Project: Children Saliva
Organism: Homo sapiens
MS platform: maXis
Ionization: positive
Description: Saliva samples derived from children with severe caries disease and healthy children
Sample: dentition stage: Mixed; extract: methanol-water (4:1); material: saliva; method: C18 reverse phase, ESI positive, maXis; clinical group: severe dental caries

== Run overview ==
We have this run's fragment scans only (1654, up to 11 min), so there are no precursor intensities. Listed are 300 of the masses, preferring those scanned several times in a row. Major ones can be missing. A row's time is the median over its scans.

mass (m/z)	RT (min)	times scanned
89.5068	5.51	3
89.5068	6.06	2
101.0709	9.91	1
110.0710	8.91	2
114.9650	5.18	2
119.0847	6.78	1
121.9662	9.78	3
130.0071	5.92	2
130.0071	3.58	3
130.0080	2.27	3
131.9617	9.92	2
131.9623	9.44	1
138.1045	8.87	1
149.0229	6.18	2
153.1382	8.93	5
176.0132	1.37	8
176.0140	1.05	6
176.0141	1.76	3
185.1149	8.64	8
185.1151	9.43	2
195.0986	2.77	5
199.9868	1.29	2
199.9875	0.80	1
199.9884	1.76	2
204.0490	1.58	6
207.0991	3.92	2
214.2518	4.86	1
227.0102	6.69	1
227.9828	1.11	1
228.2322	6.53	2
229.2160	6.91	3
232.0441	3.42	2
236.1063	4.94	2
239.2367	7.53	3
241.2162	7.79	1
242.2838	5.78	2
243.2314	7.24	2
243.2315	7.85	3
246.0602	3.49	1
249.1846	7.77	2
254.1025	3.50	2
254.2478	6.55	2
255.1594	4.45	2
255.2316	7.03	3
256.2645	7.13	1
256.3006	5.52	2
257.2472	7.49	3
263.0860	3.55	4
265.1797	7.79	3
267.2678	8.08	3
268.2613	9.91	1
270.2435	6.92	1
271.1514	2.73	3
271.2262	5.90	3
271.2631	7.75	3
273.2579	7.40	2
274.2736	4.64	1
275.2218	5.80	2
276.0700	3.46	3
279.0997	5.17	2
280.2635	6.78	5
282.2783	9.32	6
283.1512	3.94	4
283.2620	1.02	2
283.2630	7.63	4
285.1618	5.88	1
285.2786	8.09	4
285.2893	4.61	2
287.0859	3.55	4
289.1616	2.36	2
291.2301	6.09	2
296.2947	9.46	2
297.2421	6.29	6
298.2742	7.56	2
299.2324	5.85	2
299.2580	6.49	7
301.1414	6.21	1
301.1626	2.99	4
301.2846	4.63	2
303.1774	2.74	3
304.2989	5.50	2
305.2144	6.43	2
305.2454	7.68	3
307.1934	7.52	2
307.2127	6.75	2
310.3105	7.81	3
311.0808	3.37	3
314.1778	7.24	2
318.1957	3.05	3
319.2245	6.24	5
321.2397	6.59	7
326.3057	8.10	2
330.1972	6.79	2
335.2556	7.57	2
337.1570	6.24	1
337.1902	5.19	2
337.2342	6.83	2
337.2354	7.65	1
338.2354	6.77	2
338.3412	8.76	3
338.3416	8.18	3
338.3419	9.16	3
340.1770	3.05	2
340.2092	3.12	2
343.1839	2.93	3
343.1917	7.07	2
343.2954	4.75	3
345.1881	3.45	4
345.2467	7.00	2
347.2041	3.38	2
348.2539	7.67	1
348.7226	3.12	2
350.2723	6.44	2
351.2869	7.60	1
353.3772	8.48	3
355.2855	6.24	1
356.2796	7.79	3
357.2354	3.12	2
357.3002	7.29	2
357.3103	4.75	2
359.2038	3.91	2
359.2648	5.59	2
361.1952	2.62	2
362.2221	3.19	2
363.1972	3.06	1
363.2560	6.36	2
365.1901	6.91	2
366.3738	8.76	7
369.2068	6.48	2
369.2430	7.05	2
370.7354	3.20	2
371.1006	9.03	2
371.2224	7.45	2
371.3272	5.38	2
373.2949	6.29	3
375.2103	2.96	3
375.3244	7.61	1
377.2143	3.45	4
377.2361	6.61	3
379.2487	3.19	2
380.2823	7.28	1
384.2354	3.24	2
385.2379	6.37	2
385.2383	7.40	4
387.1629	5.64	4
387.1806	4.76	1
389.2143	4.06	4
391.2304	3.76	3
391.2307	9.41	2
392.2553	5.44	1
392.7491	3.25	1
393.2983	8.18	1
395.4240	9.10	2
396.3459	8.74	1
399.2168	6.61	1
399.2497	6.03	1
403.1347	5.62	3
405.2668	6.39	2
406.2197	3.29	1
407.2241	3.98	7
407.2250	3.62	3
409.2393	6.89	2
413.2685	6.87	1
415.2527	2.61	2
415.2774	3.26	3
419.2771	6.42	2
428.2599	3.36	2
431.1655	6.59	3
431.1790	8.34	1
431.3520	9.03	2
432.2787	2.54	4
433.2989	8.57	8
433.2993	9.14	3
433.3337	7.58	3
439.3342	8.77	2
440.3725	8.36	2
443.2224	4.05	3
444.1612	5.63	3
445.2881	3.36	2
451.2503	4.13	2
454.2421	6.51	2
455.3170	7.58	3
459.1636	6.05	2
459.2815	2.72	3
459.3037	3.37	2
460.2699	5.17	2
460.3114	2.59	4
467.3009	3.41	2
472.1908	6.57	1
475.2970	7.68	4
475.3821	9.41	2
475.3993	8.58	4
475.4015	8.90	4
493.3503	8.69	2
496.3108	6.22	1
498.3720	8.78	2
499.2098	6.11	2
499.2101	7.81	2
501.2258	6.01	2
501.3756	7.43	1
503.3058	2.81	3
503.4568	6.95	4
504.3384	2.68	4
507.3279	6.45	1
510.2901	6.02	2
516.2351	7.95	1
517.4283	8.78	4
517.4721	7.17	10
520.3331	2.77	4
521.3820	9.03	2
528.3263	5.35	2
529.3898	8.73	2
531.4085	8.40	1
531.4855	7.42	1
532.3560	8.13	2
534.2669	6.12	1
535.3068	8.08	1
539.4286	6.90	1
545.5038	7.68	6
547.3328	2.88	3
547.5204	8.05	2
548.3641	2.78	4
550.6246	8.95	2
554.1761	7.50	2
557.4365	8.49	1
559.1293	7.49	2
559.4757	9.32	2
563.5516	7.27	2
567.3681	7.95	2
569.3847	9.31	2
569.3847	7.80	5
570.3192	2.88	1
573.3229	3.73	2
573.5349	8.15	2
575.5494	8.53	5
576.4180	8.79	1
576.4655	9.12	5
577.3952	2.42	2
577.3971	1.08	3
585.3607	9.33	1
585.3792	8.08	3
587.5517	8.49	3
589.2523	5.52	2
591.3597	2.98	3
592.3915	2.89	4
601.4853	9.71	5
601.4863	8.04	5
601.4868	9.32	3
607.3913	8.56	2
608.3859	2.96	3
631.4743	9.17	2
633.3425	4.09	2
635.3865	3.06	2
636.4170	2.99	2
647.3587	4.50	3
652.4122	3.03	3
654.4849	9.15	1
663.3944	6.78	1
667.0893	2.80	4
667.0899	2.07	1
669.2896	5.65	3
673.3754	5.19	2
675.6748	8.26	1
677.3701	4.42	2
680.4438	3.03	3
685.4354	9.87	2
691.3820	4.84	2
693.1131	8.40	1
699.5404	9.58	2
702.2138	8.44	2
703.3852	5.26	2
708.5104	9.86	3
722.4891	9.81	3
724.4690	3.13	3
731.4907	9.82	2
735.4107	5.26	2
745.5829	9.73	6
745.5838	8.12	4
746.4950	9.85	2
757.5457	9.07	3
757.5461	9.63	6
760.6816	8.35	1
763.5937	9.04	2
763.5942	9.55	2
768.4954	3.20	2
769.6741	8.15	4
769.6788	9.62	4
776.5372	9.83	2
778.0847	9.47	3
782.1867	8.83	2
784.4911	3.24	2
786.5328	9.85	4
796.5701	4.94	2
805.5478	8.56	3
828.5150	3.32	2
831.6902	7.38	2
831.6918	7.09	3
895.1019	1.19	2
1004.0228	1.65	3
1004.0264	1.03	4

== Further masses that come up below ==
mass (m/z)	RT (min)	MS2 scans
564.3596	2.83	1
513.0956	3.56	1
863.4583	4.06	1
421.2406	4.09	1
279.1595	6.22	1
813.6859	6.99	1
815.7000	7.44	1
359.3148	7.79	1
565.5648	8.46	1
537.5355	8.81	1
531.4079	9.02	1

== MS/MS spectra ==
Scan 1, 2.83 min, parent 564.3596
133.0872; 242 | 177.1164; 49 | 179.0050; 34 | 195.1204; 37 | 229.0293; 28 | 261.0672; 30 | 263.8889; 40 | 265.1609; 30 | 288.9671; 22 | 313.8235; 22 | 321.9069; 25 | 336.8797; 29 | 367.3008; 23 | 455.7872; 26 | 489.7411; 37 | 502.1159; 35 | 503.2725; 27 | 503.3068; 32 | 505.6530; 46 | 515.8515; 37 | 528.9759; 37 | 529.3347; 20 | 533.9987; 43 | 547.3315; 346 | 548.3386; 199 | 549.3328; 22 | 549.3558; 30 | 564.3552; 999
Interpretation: [M+NH4]+ of C24H50O13; a weak lead is dodecaethylene glycol, OCCOCCOCCOCCOCCOCCOCCOCCOCCOCCOCCOCCO or something close to it.

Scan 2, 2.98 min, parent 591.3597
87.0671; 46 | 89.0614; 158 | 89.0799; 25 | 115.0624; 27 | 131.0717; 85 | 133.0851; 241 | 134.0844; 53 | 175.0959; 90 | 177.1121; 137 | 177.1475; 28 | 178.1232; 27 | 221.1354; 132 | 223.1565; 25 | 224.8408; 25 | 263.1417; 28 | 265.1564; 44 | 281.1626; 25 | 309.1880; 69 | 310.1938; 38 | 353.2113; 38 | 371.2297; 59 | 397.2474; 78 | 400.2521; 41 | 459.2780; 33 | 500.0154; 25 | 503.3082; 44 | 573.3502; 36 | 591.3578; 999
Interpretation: [M+H]+ of C26H54O14, probably HO-PEG13-OH, OCCOCCOCCOCCOCCOCCOCCOCCOCCOCCOCCOCCOCCO.

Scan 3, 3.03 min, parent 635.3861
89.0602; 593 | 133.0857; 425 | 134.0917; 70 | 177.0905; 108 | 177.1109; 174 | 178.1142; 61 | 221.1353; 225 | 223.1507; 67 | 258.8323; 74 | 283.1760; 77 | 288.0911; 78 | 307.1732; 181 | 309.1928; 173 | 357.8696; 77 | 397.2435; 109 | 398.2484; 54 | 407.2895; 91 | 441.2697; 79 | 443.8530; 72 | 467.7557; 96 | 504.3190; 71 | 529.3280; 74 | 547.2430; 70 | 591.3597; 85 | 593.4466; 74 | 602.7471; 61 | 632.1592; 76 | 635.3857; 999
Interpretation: [M+H]+ of C28H58O15, probably HO-PEG14-OH, OCCOCCOCCOCCOCCOCCOCCOCCOCCOCCOCCOCCOCCOCCO. Likely class: Organooxygen compounds.
Chance of each structure for C28H58O15 [M+H]+:
HO-PEG14-OH, OCCOCCOCCOCCOCCOCCOCCOCCOCCOCCOCCOCCOCCOCCO: 0.83
not listed: 0.17
Peaks:
m/z 635.3857 precursor
m/z 591.3597 C26H55O14+ loss of C2H4O
m/z 441.2697 C20H41O10+ (piece *CCOCCOCCOCCOCCOCCOCCOCCOCCOCCO)
m/z 397.2435 C18H37O9+ (piece *CCOCCOCCOCCOCCOCCOCCOCCOCCO)
m/z 307.1732 C14H27O7+
m/z 283.1760 C12H27O7+ (piece *OCCOCCOCCOCCOCCOCCO)
m/z 177.1109 C8H17O4+ (piece *CCOCCOCCOCCO)
m/z 177.0905 C11H13O2+
m/z 133.0857 C6H13O3+ (piece *CCOCCOCCO)
m/z 89.0602 C4H9O2+ (piece *CCOCCO)

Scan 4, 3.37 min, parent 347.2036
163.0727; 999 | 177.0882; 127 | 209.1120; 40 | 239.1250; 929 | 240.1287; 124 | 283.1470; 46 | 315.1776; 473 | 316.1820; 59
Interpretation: Tentatively COCNc1nc(N(COC)COC)nc(N(COC)COC)n1 (C13H26N6O5, [M+H]+). Likely class: Triazines.
Chance of each structure for C13H26N6O5 [M+H]+:
COCNc1nc(N(COC)COC)nc(N(COC)COC)n1: 0.67
not listed: 0.33
Peaks:
m/z 315.1776 C12H23N6O4+ loss of CH4O
m/z 239.1250 C11H17N3O3+•
m/z 177.0882 C7H9N6+
m/z 163.0727 C6H7N6+

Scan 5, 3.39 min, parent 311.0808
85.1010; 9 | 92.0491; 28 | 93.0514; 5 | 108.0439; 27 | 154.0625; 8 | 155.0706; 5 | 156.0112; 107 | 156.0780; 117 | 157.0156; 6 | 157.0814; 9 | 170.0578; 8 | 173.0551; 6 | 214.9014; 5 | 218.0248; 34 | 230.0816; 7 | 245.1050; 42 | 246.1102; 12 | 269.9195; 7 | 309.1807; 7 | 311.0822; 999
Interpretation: [M+H]+ of Sulfadimethoxine (C12H14N4O4S); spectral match. COc1cc(NS(=O)(=O)c2ccc(N)cc2)nc(OC)n1 No standard was run, so an isomer is possible. Compound class: Benzenoids / Benzene and substituted derivatives.
Peaks:
m/z 311.0822 precursor
m/z 218.0248 C9H6N4OS+•
m/z 173.0551 C6H9N2O4+
m/z 156.0112 C6H6NO2S+ (piece *S(=O)(=O)c1ccc(N)cc1)
m/z 155.0706 C8H11O3+
m/z 108.0439 C6H6NO+
m/z 92.0491 C6H6N+ (piece *c1ccc(N)cc1)

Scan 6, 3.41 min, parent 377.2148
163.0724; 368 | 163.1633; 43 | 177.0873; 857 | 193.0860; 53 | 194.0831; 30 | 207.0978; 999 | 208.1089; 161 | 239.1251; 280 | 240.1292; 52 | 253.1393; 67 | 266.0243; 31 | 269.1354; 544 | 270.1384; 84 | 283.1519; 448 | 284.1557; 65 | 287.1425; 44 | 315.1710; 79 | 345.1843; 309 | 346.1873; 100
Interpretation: Level 3: C14H28N6O6 | [M+H]+ | COCN(CO)c1nc(N(COC)COC)nc(N(COC)COC)n1 or isomer.
Peaks:
m/z 283.1519 C11H19N6O3+
m/z 269.1354 C12H19N3O4+•
m/z 253.1393 C9H21N2O6+
m/z 239.1251 C8H19N2O6+
m/z 163.0724 C6H7N6+

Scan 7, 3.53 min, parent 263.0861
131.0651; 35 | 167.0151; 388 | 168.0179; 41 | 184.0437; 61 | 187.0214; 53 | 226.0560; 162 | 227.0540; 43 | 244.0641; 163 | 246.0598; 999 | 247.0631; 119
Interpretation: [M+NH4]+ of C10H12FNO3S, probably 4-(2-acetamidoethyl)benzenesulfonyl fluoride, CC(=O)NCCc1ccc(S(=O)(=O)F)cc1. Likely class: Benzene and substituted derivatives.
Chance of each structure for C10H12FNO3S [M+NH4]+:
4-(2-acetamidoethyl)benzenesulfonyl fluoride, CC(=O)NCCc1ccc(S(=O)(=O)F)cc1: 0.74
not listed: 0.26
Peaks:
m/z 246.0598 C10H13FNO3S+ loss of NH3
m/z 226.0560 C10H11FN2OS+•
m/z 187.0214 C8H8FO2S+ (piece *CCc1ccc(S(=O)(=O)F)cc1)
m/z 167.0151 C8H7O2S+

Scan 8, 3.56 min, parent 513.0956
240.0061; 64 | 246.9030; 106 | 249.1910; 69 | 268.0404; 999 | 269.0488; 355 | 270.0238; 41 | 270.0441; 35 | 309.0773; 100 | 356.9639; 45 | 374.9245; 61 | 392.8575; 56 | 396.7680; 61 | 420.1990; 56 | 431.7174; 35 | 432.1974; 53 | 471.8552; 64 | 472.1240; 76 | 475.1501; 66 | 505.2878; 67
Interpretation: Appears at about the same time as scan 7, and the two masses fit one molecule, C10H12FNO3S, as [M+NH4]+ there and [2M+Na]+ here. Tentatively 4-(2-acetamidoethyl)benzenesulfonyl fluoride, CC(=O)NCCc1ccc(S(=O)(=O)F)cc1 (C10H12FNO3S, [2M+Na]+). Another ion of the same compound would help confirm this.

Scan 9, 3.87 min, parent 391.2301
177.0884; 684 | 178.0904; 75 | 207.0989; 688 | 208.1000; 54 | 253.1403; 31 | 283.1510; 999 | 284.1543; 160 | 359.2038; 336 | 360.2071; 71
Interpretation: C15H30N6O6, seen as [M+H]+. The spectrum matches Hexa(methoxymethyl)melamine, COCN(COC)c1nc(N(COC)COC)nc(N(COC)COC)n1 (MSI level 2). Belongs to Organonitrogen compounds.
Peaks:
m/z 359.2038 C14H27N6O5+ loss of CH4O
m/z 283.1510 C13H21N3O4+•
m/z 253.1403 C9H21N2O6+
m/z 207.0989 C8H11N6O+
m/z 177.0884 C7H9N6+

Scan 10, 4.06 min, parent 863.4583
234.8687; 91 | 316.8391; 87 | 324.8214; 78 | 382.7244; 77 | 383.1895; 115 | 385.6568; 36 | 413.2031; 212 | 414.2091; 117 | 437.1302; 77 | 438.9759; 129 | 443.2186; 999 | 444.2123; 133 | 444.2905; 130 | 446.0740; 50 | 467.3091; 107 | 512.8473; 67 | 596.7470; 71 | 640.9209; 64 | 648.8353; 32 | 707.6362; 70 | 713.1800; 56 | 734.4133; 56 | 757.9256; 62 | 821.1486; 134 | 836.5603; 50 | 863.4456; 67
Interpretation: Tentatively COCOCN(COC)c1nc(N(COC)COC)nc(N(COC)COC)n1 (C16H32N6O7, [2M+Na]+). Likely class: Organonitrogen compounds. Another ion of the same compound would help confirm this.
Peaks:
m/z 863.4456 precursor
m/z 734.4133 C27H57N11NaO11+

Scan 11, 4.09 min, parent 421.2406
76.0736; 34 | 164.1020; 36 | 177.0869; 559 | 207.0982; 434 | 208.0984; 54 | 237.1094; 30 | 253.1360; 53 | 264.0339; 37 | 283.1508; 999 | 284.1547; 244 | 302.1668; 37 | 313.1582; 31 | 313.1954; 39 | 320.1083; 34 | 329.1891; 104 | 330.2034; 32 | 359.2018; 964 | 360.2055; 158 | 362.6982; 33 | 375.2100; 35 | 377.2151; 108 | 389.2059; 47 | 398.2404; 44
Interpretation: Appears at about the same time as scan 10, and together they fit one molecule, C16H32N6O7, as [2M+Na]+ there and [M+H]+ here. [M+H]+ of C16H32N6O7, probably COCOCN(COC)c1nc(N(COC)COC)nc(N(COC)COC)n1. Likely class: Organonitrogen compounds.
Chance of each structure for C16H32N6O7 [M+H]+:
COCOCN(COC)c1nc(N(COC)COC)nc(N(COC)COC)n1: 0.72
not listed: 0.28
Peaks:
m/z 377.2151 C14H29N6O6+ loss of C2H4O
m/z 359.2018 C14H27N6O5+ (piece *CN(COC)c1nc(N(COC)COC)nc(N(COC)COC)n1)
m/z 283.1508 C10H23N2O7+
m/z 177.0869 C6H13N2O4+

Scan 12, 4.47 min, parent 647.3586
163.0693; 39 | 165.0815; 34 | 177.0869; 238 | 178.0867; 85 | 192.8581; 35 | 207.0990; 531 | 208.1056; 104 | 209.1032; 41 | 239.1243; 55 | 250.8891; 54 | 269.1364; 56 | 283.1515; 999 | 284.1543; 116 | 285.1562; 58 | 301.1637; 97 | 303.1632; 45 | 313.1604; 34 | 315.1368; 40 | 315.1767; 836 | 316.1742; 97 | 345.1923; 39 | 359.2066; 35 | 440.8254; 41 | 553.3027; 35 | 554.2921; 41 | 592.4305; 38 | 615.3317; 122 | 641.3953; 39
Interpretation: Tentatively COCN(COC)c1nc(NCOCNc2nc(N(COC)COC)nc(N(COC)COC)n2)nc(N(COC)COC)n1 (C24H46N12O9, [M+H]+).
Chance of each structure for C24H46N12O9 [M+H]+:
COCN(COC)c1nc(NCOCNc2nc(N(COC)COC)nc(N(COC)COC)n2)nc(N(COC)COC)n1: 0.54
not listed: 0.46
Peaks:
m/z 615.3317 C23H43N12O8+ loss of CH4O
m/z 207.0990 C8H11N6O+
m/z 178.0867 C10H12NO2+
m/z 177.0869 C6H13N2O4+

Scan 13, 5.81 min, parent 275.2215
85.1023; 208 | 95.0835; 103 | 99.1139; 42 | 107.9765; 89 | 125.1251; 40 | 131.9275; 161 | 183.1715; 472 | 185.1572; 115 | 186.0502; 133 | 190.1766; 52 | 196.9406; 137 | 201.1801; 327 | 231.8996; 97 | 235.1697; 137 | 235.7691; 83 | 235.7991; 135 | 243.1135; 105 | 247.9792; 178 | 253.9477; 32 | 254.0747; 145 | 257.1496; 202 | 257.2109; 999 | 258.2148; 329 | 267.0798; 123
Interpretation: A weak lead: MG 12:0, C15H30O4, [M+H]+. Much of the strong signal is not assigned to this ion.

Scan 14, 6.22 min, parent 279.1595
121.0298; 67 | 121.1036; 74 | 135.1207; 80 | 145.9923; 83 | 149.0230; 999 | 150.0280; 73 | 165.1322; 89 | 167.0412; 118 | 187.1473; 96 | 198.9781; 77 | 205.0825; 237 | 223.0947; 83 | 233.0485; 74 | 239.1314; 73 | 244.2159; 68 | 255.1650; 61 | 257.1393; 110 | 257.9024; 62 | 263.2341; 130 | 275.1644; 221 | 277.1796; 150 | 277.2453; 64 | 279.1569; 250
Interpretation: [M+H]+ of C16H22O4; a weak lead is Dibutyl phthalate, CCCCOC(=O)c1ccccc1C(=O)OCCCC or something close to it. Likely class: Benzene and substituted derivatives.
Chance of each structure for C16H22O4 [M+H]+:
Dibutyl phthalate, CCCCOC(=O)c1ccccc1C(=O)OCCCC: 0.22
Diisobutyl phthalate, CC(C)COC(=O)c1ccccc1C(=O)OCC(C)C: 0.04
not listed: 0.74
Peaks:
m/z 279.1569 precursor
m/z 223.0947 C12H15O4+ loss of C4H8
m/z 187.1473 C14H19+ loss of C2H4O4
m/z 149.0230 C8H5O3+

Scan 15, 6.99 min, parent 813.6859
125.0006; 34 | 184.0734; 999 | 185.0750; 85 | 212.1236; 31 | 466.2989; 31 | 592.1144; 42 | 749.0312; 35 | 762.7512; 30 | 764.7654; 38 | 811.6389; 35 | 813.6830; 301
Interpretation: Fragments are those of a sphingomyelin. Mass fits SM 42:2;O2, C47H93N2O6P, as [M+H]+.
Peaks:
m/z 813.6830 precursor
m/z 184.0734 C5H15NO4P+

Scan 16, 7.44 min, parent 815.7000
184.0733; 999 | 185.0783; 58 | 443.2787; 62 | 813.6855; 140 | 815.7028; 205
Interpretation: [M+H]+ of SM 42:1;O2, C47H95N2O6P (rule-based lipid annotation).
Peaks:
m/z 815.7028 precursor
m/z 184.0733 C5H15NO4P+

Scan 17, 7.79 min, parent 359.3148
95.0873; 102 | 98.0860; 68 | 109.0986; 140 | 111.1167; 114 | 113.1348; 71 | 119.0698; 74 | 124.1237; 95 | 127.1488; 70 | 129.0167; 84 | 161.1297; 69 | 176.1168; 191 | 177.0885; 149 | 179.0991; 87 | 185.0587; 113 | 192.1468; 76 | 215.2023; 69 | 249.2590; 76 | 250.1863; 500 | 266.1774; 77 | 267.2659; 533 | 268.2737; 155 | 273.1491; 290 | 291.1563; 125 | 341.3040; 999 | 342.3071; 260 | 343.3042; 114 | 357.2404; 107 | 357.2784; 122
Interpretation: A weak lead: MG 18:0, C21H42O4, [M+H]+. Much of the strong signal is not assigned to this ion.

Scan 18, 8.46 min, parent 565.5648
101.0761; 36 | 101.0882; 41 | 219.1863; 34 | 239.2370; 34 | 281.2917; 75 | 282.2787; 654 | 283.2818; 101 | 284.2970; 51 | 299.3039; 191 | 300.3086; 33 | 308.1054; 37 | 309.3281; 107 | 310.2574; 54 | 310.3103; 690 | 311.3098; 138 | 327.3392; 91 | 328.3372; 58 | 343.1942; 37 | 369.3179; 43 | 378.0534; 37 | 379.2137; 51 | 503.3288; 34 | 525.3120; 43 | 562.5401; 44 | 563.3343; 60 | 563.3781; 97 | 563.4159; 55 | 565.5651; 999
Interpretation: [M+H]+ of C36H72N2O2; probably N-[2-(hexadecanoylamino)ethyl]octadecanamide, CCCCCCCCCCCCCCCCCC(=O)NCCNC(=O)CCCCCCCCCCCCCCC or a near isomer. Likely class: Fatty Acyls. This scan alone may not settle the call.
Peaks:
m/z 565.5651 precursor
m/z 310.3103 C20H40NO+
m/z 309.3281 C20H41N2+
m/z 299.3039 C18H39N2O+
m/z 282.2787 C18H36NO+
m/z 239.2370 C16H31O+
m/z 219.1863 C14H23N2+

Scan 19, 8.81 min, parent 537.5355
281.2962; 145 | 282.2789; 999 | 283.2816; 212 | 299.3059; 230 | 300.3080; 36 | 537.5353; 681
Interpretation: [M+H]+ of C34H68N2O2; a weak lead is N-[2-(hexadecanoylamino)ethyl]hexadecanamide, CCCCCCCCCCCCCCCC(=O)NCCNC(=O)CCCCCCCCCCCCCCC or something close to it. Likely class: Fatty Acyls.
Peaks:
m/z 537.5353 precursor
m/z 299.3059 C18H39N2O+
m/z 282.2789 C18H36NO+
m/z 281.2962 C18H37N2+

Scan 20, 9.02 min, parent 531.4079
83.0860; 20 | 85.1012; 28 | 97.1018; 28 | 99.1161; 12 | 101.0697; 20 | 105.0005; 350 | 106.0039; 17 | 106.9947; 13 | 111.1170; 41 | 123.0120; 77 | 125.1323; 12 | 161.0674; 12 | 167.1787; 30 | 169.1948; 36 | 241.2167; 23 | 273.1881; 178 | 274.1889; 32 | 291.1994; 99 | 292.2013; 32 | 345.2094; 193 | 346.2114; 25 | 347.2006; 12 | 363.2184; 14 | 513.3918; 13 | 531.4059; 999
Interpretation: Level 2: C30H58O5S | [M+H]+ | C(CCCCOC(=O)CCSCCC(=O)OCCCCCCCCCCCC)CC(O)CCCCC Branching and double-bond position are not determined by this spectrum. Belongs to Organic acids and derivatives / Carboxylic acids and derivatives.
Peaks:
m/z 531.4059 precursor
m/z 363.2184 C18H35O5S+
m/z 345.2094 C18H33O4S+
m/z 291.1994 C15H31O3S+
m/z 273.1881 C15H29O2S+
m/z 241.2167 C15H29O2+
m/z 169.1948 C12H25+
m/z 167.1787 C12H23+
m/z 125.1323 C9H17+
m/z 123.0120 C3H7O3S+
m/z 111.1170 C8H15+
m/z 105.0005 C3H5O2S+
m/z 99.1161 C7H15+
m/z 97.1018 C7H13+
m/z 85.1012 C6H13+
m/z 83.0860 C6H11+

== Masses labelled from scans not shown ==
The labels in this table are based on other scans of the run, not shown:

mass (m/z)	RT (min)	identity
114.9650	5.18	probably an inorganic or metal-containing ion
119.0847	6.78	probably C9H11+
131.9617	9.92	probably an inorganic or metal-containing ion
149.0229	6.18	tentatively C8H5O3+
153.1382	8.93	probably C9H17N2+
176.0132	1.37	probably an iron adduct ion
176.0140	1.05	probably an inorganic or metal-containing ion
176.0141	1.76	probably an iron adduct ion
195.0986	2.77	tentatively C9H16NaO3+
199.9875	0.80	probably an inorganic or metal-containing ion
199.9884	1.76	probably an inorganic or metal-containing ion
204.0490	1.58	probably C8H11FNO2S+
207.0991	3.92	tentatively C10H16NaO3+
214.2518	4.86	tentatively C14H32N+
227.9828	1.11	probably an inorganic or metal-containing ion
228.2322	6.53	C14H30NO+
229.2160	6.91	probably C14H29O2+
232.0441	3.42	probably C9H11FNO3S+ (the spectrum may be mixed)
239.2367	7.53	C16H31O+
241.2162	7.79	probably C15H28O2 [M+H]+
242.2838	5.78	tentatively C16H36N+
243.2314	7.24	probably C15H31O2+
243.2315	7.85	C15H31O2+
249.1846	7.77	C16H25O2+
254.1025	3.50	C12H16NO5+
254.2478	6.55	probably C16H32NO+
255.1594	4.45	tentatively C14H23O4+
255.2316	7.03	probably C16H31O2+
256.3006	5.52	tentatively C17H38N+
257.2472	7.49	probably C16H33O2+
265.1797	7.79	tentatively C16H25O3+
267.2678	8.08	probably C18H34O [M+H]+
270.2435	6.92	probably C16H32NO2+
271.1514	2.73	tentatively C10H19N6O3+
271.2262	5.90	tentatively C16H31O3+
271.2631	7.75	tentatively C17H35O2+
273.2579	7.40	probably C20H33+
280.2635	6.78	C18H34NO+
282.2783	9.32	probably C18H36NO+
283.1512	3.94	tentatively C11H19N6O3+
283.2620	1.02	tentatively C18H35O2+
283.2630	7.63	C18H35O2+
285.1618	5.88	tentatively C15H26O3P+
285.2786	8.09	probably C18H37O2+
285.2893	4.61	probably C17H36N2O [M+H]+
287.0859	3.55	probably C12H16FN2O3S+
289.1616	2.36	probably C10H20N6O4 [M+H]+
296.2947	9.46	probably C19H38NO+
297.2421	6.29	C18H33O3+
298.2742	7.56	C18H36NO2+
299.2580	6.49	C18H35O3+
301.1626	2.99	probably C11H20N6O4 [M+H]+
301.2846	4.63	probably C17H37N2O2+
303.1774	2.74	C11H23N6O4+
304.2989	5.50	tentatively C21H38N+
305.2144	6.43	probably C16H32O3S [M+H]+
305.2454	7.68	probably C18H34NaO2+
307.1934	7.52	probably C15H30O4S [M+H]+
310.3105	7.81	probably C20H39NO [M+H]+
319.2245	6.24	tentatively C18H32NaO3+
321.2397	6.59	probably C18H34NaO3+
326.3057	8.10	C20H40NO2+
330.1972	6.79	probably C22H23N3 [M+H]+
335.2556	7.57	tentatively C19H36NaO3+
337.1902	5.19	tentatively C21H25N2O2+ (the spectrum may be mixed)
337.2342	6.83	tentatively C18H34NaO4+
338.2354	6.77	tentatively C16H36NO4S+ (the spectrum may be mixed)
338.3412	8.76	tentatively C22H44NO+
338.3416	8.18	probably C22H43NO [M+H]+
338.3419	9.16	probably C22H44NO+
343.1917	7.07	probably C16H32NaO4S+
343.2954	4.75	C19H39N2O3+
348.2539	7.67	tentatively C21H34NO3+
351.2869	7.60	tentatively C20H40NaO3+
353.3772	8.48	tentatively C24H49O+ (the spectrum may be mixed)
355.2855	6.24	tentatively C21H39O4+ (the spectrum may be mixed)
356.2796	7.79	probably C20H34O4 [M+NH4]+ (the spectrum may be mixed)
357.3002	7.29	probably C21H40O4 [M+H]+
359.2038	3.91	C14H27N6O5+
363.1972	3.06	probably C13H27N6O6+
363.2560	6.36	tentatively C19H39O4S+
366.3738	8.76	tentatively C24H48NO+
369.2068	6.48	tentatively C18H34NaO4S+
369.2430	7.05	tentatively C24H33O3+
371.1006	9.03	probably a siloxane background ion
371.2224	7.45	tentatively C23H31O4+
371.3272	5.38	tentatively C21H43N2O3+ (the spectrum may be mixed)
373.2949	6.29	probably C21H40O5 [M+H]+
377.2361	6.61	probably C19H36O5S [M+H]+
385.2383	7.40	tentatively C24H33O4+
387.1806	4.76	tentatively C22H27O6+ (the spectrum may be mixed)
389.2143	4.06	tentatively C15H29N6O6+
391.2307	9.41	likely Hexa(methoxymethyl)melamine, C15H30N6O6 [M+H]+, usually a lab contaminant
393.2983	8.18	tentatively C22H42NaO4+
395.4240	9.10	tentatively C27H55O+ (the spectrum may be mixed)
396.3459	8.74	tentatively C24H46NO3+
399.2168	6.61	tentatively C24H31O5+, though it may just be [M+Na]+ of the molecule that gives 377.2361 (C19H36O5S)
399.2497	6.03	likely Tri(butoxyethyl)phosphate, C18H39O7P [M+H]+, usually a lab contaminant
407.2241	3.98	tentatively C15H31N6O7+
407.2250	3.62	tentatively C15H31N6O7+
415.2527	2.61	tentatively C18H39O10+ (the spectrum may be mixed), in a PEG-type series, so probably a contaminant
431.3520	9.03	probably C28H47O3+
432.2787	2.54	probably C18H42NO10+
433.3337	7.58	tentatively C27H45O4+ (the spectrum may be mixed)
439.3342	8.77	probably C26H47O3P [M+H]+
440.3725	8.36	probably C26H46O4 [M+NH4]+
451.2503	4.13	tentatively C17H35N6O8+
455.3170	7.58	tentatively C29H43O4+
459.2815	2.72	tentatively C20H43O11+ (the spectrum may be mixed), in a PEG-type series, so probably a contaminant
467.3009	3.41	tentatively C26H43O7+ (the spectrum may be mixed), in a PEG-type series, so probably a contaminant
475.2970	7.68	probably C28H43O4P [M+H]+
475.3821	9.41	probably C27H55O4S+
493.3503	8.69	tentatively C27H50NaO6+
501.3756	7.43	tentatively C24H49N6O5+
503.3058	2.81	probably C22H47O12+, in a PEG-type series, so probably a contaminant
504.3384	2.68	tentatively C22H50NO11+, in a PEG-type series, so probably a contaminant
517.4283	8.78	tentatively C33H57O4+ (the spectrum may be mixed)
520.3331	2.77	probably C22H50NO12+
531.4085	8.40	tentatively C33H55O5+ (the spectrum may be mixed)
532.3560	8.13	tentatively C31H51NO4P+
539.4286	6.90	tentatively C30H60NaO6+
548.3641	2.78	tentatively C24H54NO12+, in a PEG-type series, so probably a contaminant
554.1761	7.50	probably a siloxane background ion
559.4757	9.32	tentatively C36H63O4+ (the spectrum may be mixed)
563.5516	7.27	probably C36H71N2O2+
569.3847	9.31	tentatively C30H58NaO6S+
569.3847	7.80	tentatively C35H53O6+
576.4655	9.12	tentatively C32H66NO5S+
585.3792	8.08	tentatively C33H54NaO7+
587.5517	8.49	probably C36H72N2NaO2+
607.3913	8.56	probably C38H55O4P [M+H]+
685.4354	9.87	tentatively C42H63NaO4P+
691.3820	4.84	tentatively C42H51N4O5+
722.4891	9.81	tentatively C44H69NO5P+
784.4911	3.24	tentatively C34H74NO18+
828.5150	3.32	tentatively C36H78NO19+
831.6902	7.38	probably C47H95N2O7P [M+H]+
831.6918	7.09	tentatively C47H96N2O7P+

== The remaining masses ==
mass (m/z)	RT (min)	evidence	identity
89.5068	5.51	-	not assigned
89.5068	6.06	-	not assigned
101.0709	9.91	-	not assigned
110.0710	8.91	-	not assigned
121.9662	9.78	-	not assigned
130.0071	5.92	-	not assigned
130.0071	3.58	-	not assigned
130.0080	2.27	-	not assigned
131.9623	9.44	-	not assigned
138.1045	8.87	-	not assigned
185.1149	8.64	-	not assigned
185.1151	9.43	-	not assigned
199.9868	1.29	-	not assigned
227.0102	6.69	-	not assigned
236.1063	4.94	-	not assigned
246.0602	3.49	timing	probably [M+H]+ of the molecule that gives 263.0860 (likely 4-(2-acetamidoethyl)benzenesulfonyl fluoride)
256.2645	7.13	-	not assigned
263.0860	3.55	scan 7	likely 4-(2-acetamidoethyl)benzenesulfonyl fluoride, C10H12FNO3S [M+NH4]+
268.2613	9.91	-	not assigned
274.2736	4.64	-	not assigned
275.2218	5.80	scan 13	tentatively MG 12:0, C15H30O4 [M+H]+ (the spectrum may be mixed)
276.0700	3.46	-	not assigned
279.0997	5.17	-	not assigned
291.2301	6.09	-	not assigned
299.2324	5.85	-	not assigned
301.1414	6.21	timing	probably [M+Na]+ of the molecule that gives 279.1595 (tentatively Dibutyl phthalate or an isomer), usually a lab contaminant
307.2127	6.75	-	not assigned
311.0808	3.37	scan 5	putatively Sulfadimethoxine, C12H14N4O4S [M+H]+, often an added standard
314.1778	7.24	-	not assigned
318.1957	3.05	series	probably a PEG-type polymer or detergent, in a series with steps of C2H4O
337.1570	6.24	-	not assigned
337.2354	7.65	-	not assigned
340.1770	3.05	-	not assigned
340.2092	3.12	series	probably a PEG-type polymer or detergent, in a series with steps of C2H4O
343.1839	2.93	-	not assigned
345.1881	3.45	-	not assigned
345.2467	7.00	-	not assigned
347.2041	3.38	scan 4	tentatively COCNc1nc(N(COC)COC)nc(N(COC)COC)n1, C13H26N6O5 [M+H]+, usually a lab contaminant
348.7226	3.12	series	probably a PEG-type polymer or detergent, in a series with steps of C2H4O
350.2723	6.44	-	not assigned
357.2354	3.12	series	probably a PEG-type polymer or detergent, in a series with steps of C2H4O
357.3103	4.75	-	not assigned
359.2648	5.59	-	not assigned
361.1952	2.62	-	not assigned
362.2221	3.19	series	probably a PEG-type polymer or detergent, in a series with steps of C2H4O
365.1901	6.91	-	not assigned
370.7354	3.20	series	probably a PEG-type polymer or detergent, in a series with steps of C2H4O
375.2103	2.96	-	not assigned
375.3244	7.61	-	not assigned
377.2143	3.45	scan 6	tentatively COCN(CO)c1nc(N(COC)COC)nc(N(COC)COC)n1 or an isomer, C14H28N6O6 [M+H]+, usually a lab contaminant
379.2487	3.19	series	probably a PEG-type polymer or detergent, in a series with steps of C2H4O
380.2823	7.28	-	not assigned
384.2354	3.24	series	probably a PEG-type polymer or detergent, in a series with steps of C2H4O
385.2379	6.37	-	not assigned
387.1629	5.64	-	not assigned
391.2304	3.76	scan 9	putatively Hexa(methoxymethyl)melamine, C15H30N6O6 [M+H]+, usually a lab contaminant
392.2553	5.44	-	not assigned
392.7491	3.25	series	probably a PEG-type polymer or detergent, in a series with steps of C2H4O
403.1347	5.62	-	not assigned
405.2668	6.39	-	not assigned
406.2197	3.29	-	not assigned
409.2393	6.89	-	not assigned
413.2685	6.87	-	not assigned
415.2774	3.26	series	probably a PEG-type polymer or detergent, in a series with steps of C2H4O
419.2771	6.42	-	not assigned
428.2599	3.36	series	probably a PEG-type polymer or detergent, in a series with steps of C2H4O
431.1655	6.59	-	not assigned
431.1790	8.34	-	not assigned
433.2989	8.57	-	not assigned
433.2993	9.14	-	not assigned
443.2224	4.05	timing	probably [M+Na]+ of the molecule that gives 421.2406 (likely COCOCN(COC)c1nc(N(COC)COC)nc(N(COC)COC)n1), usually a lab contaminant
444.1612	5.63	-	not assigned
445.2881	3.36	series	probably a PEG-type polymer or detergent, in a series with steps of C2H4O
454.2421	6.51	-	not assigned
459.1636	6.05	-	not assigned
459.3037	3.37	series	probably a PEG-type polymer or detergent, in a series with steps of C2H4O
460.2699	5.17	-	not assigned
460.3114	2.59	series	probably a PEG-type polymer or detergent, in a series with steps of C2H4O
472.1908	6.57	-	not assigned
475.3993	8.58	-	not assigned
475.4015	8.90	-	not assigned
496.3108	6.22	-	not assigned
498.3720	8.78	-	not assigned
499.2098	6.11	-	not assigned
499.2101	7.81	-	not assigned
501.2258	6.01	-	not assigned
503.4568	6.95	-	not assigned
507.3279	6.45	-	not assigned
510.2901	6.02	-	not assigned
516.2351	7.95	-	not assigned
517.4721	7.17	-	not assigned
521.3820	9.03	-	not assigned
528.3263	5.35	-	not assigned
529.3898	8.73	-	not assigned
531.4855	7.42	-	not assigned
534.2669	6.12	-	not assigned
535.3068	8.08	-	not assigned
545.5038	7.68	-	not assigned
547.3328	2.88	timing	probably [M+H]+ of the molecule that gives 564.3596 (tentatively dodecaethylene glycol or an isomer), usually a lab contaminant
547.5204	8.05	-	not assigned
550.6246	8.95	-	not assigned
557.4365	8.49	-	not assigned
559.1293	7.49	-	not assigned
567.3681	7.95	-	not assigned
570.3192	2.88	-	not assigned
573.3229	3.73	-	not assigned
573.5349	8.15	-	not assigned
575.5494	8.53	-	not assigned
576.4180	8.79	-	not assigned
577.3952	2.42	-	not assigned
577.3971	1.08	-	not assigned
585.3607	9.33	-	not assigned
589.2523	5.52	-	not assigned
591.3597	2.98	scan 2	likely HO-PEG13-OH, C26H54O14 [M+H]+, usually a lab contaminant
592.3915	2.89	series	probably a PEG-type polymer or detergent, in a series with steps of C2H4O
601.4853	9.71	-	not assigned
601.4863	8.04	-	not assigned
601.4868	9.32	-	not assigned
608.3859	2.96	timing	probably [M+NH4]+ of the molecule that gives 591.3597 (likely HO-PEG13-OH), usually a lab contaminant
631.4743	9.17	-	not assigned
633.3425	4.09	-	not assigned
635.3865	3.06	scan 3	likely HO-PEG14-OH, C28H58O15 [M+H]+, usually a lab contaminant
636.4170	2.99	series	probably a PEG-type polymer or detergent, in a series with steps of C2H4O
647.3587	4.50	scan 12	tentatively COCN(COC)c1nc(NCOCNc2nc(N(COC)COC)nc(N(COC)COC)n2)nc(N(COC)COC)n1, C24H46N12O9 [M+H]+, usually a lab contaminant
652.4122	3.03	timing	probably [M+NH4]+ of the molecule that gives 635.3865 (likely HO-PEG14-OH), usually a lab contaminant
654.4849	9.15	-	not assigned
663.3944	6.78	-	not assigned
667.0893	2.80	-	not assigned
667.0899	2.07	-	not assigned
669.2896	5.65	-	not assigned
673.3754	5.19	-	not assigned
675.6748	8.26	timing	probably [2M+H]+ of the molecule that gives 338.3416 (C22H43NO)
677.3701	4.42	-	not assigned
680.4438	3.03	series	probably a PEG-type polymer or detergent, in a series with steps of C2H4O
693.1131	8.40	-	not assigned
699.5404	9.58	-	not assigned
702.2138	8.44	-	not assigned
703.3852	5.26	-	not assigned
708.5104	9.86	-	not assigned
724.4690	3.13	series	probably a PEG-type polymer or detergent, in a series with steps of C2H4O
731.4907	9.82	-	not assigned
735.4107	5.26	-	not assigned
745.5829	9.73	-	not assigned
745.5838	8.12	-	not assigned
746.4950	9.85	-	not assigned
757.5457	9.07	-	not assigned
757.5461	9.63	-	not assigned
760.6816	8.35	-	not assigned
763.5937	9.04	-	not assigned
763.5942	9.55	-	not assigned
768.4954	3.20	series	probably a PEG-type polymer or detergent, in a series with steps of C2H4O
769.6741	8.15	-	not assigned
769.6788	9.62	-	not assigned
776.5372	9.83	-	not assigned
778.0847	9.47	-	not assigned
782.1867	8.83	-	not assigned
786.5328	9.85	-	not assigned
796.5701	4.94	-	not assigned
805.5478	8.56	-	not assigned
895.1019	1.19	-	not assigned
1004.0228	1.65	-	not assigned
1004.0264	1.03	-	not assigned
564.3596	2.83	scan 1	tentatively dodecaethylene glycol or an isomer, C24H50O13 [M+NH4]+, usually a lab contaminant
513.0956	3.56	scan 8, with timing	probably [2M+Na]+ of the molecule that gives 263.0860 (likely 4-(2-acetamidoethyl)benzenesulfonyl fluoride)
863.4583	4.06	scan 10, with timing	probably [2M+Na]+ of the molecule that gives 421.2406 (likely COCOCN(COC)c1nc(N(COC)COC)nc(N(COC)COC)n1), usually a lab contaminant
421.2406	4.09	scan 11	likely COCOCN(COC)c1nc(N(COC)COC)nc(N(COC)COC)n1, C16H32N6O7 [M+H]+, usually a lab contaminant
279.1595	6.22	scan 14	tentatively Dibutyl phthalate or an isomer, C16H22O4 [M+H]+, usually a lab contaminant
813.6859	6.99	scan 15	SM 42:2;O2, C47H93N2O6P [M+H]+
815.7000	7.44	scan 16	SM 42:1;O2, C47H95N2O6P [M+H]+
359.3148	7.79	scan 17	tentatively MG 18:0, C21H42O4 [M+H]+ (the spectrum may be mixed)
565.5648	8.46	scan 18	likely N-[2-(hexadecanoylamino)ethyl]octadecanamide or an isomer, C36H72N2O2 [M+H]+, usually a lab contaminant
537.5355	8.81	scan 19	tentatively N-[2-(hexadecanoylamino)ethyl]hexadecanamide or an isomer, C34H68N2O2 [M+H]+, usually a lab contaminant
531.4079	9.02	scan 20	putatively CCCCCCCCCCCCOC(=O)CCSCCC(=O)OCCCCCCC(O)CCCCC or an isomer, C30H58O5S [M+H]+, usually a lab contaminant

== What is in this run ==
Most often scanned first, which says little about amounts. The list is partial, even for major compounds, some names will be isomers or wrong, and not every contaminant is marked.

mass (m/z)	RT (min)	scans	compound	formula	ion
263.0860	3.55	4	likely 4-(2-acetamidoethyl)benzenesulfonyl fluoride	C10H12FNO3S	[M+NH4]+
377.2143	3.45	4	tentatively COCN(CO)c1nc(N(COC)COC)nc(N(COC)COC)n1 or an isomer, usually a lab contaminant	C14H28N6O6	[M+H]+
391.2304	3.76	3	putatively Hexa(methoxymethyl)melamine, usually a lab contaminant	C15H30N6O6	[M+H]+
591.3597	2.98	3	likely HO-PEG13-OH, usually a lab contaminant	C26H54O14	[M+H]+
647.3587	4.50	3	tentatively COCN(COC)c1nc(NCOCNc2nc(N(COC)COC)nc(N(COC)COC)n2)nc(N(COC)COC)n1, usually a lab contaminant	C24H46N12O9	[M+H]+
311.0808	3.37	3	putatively Sulfadimethoxine, often an added standard	C12H14N4O4S	[M+H]+
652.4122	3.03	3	likely HO-PEG14-OH, usually a lab contaminant	C28H58O15	probably [M+NH4]+
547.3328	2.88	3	tentatively dodecaethylene glycol or an isomer, usually a lab contaminant	C24H50O13	probably [M+H]+
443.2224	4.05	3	likely COCOCN(COC)c1nc(N(COC)COC)nc(N(COC)COC)n1, usually a lab contaminant	C16H32N6O7	probably [M+Na]+
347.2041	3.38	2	tentatively COCNc1nc(N(COC)COC)nc(N(COC)COC)n1, usually a lab contaminant	C13H26N6O5	[M+H]+
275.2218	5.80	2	tentatively MG 12:0 (the spectrum may be mixed)	C15H30O4	[M+H]+
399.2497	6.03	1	likely Tri(butoxyethyl)phosphate, usually a lab contaminant	C18H39O7P	[M+H]+
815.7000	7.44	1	SM 42:1;O2	C47H95N2O6P	[M+H]+
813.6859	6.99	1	SM 42:2;O2	C47H93N2O6P	[M+H]+
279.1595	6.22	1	tentatively Dibutyl phthalate or an isomer, usually a lab contaminant	C16H22O4	[M+H]+
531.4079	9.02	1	putatively CCCCCCCCCCCCOC(=O)CCSCCC(=O)OCCCCCCC(O)CCCCC or an isomer, usually a lab contaminant	C30H58O5S	[M+H]+
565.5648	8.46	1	likely N-[2-(hexadecanoylamino)ethyl]octadecanamide or an isomer, usually a lab contaminant	C36H72N2O2	[M+H]+
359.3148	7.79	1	tentatively MG 18:0 (the spectrum may be mixed)	C21H42O4	[M+H]+
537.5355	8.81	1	tentatively N-[2-(hexadecanoylamino)ethyl]hexadecanamide or an isomer, usually a lab contaminant	C34H68N2O2	[M+H]+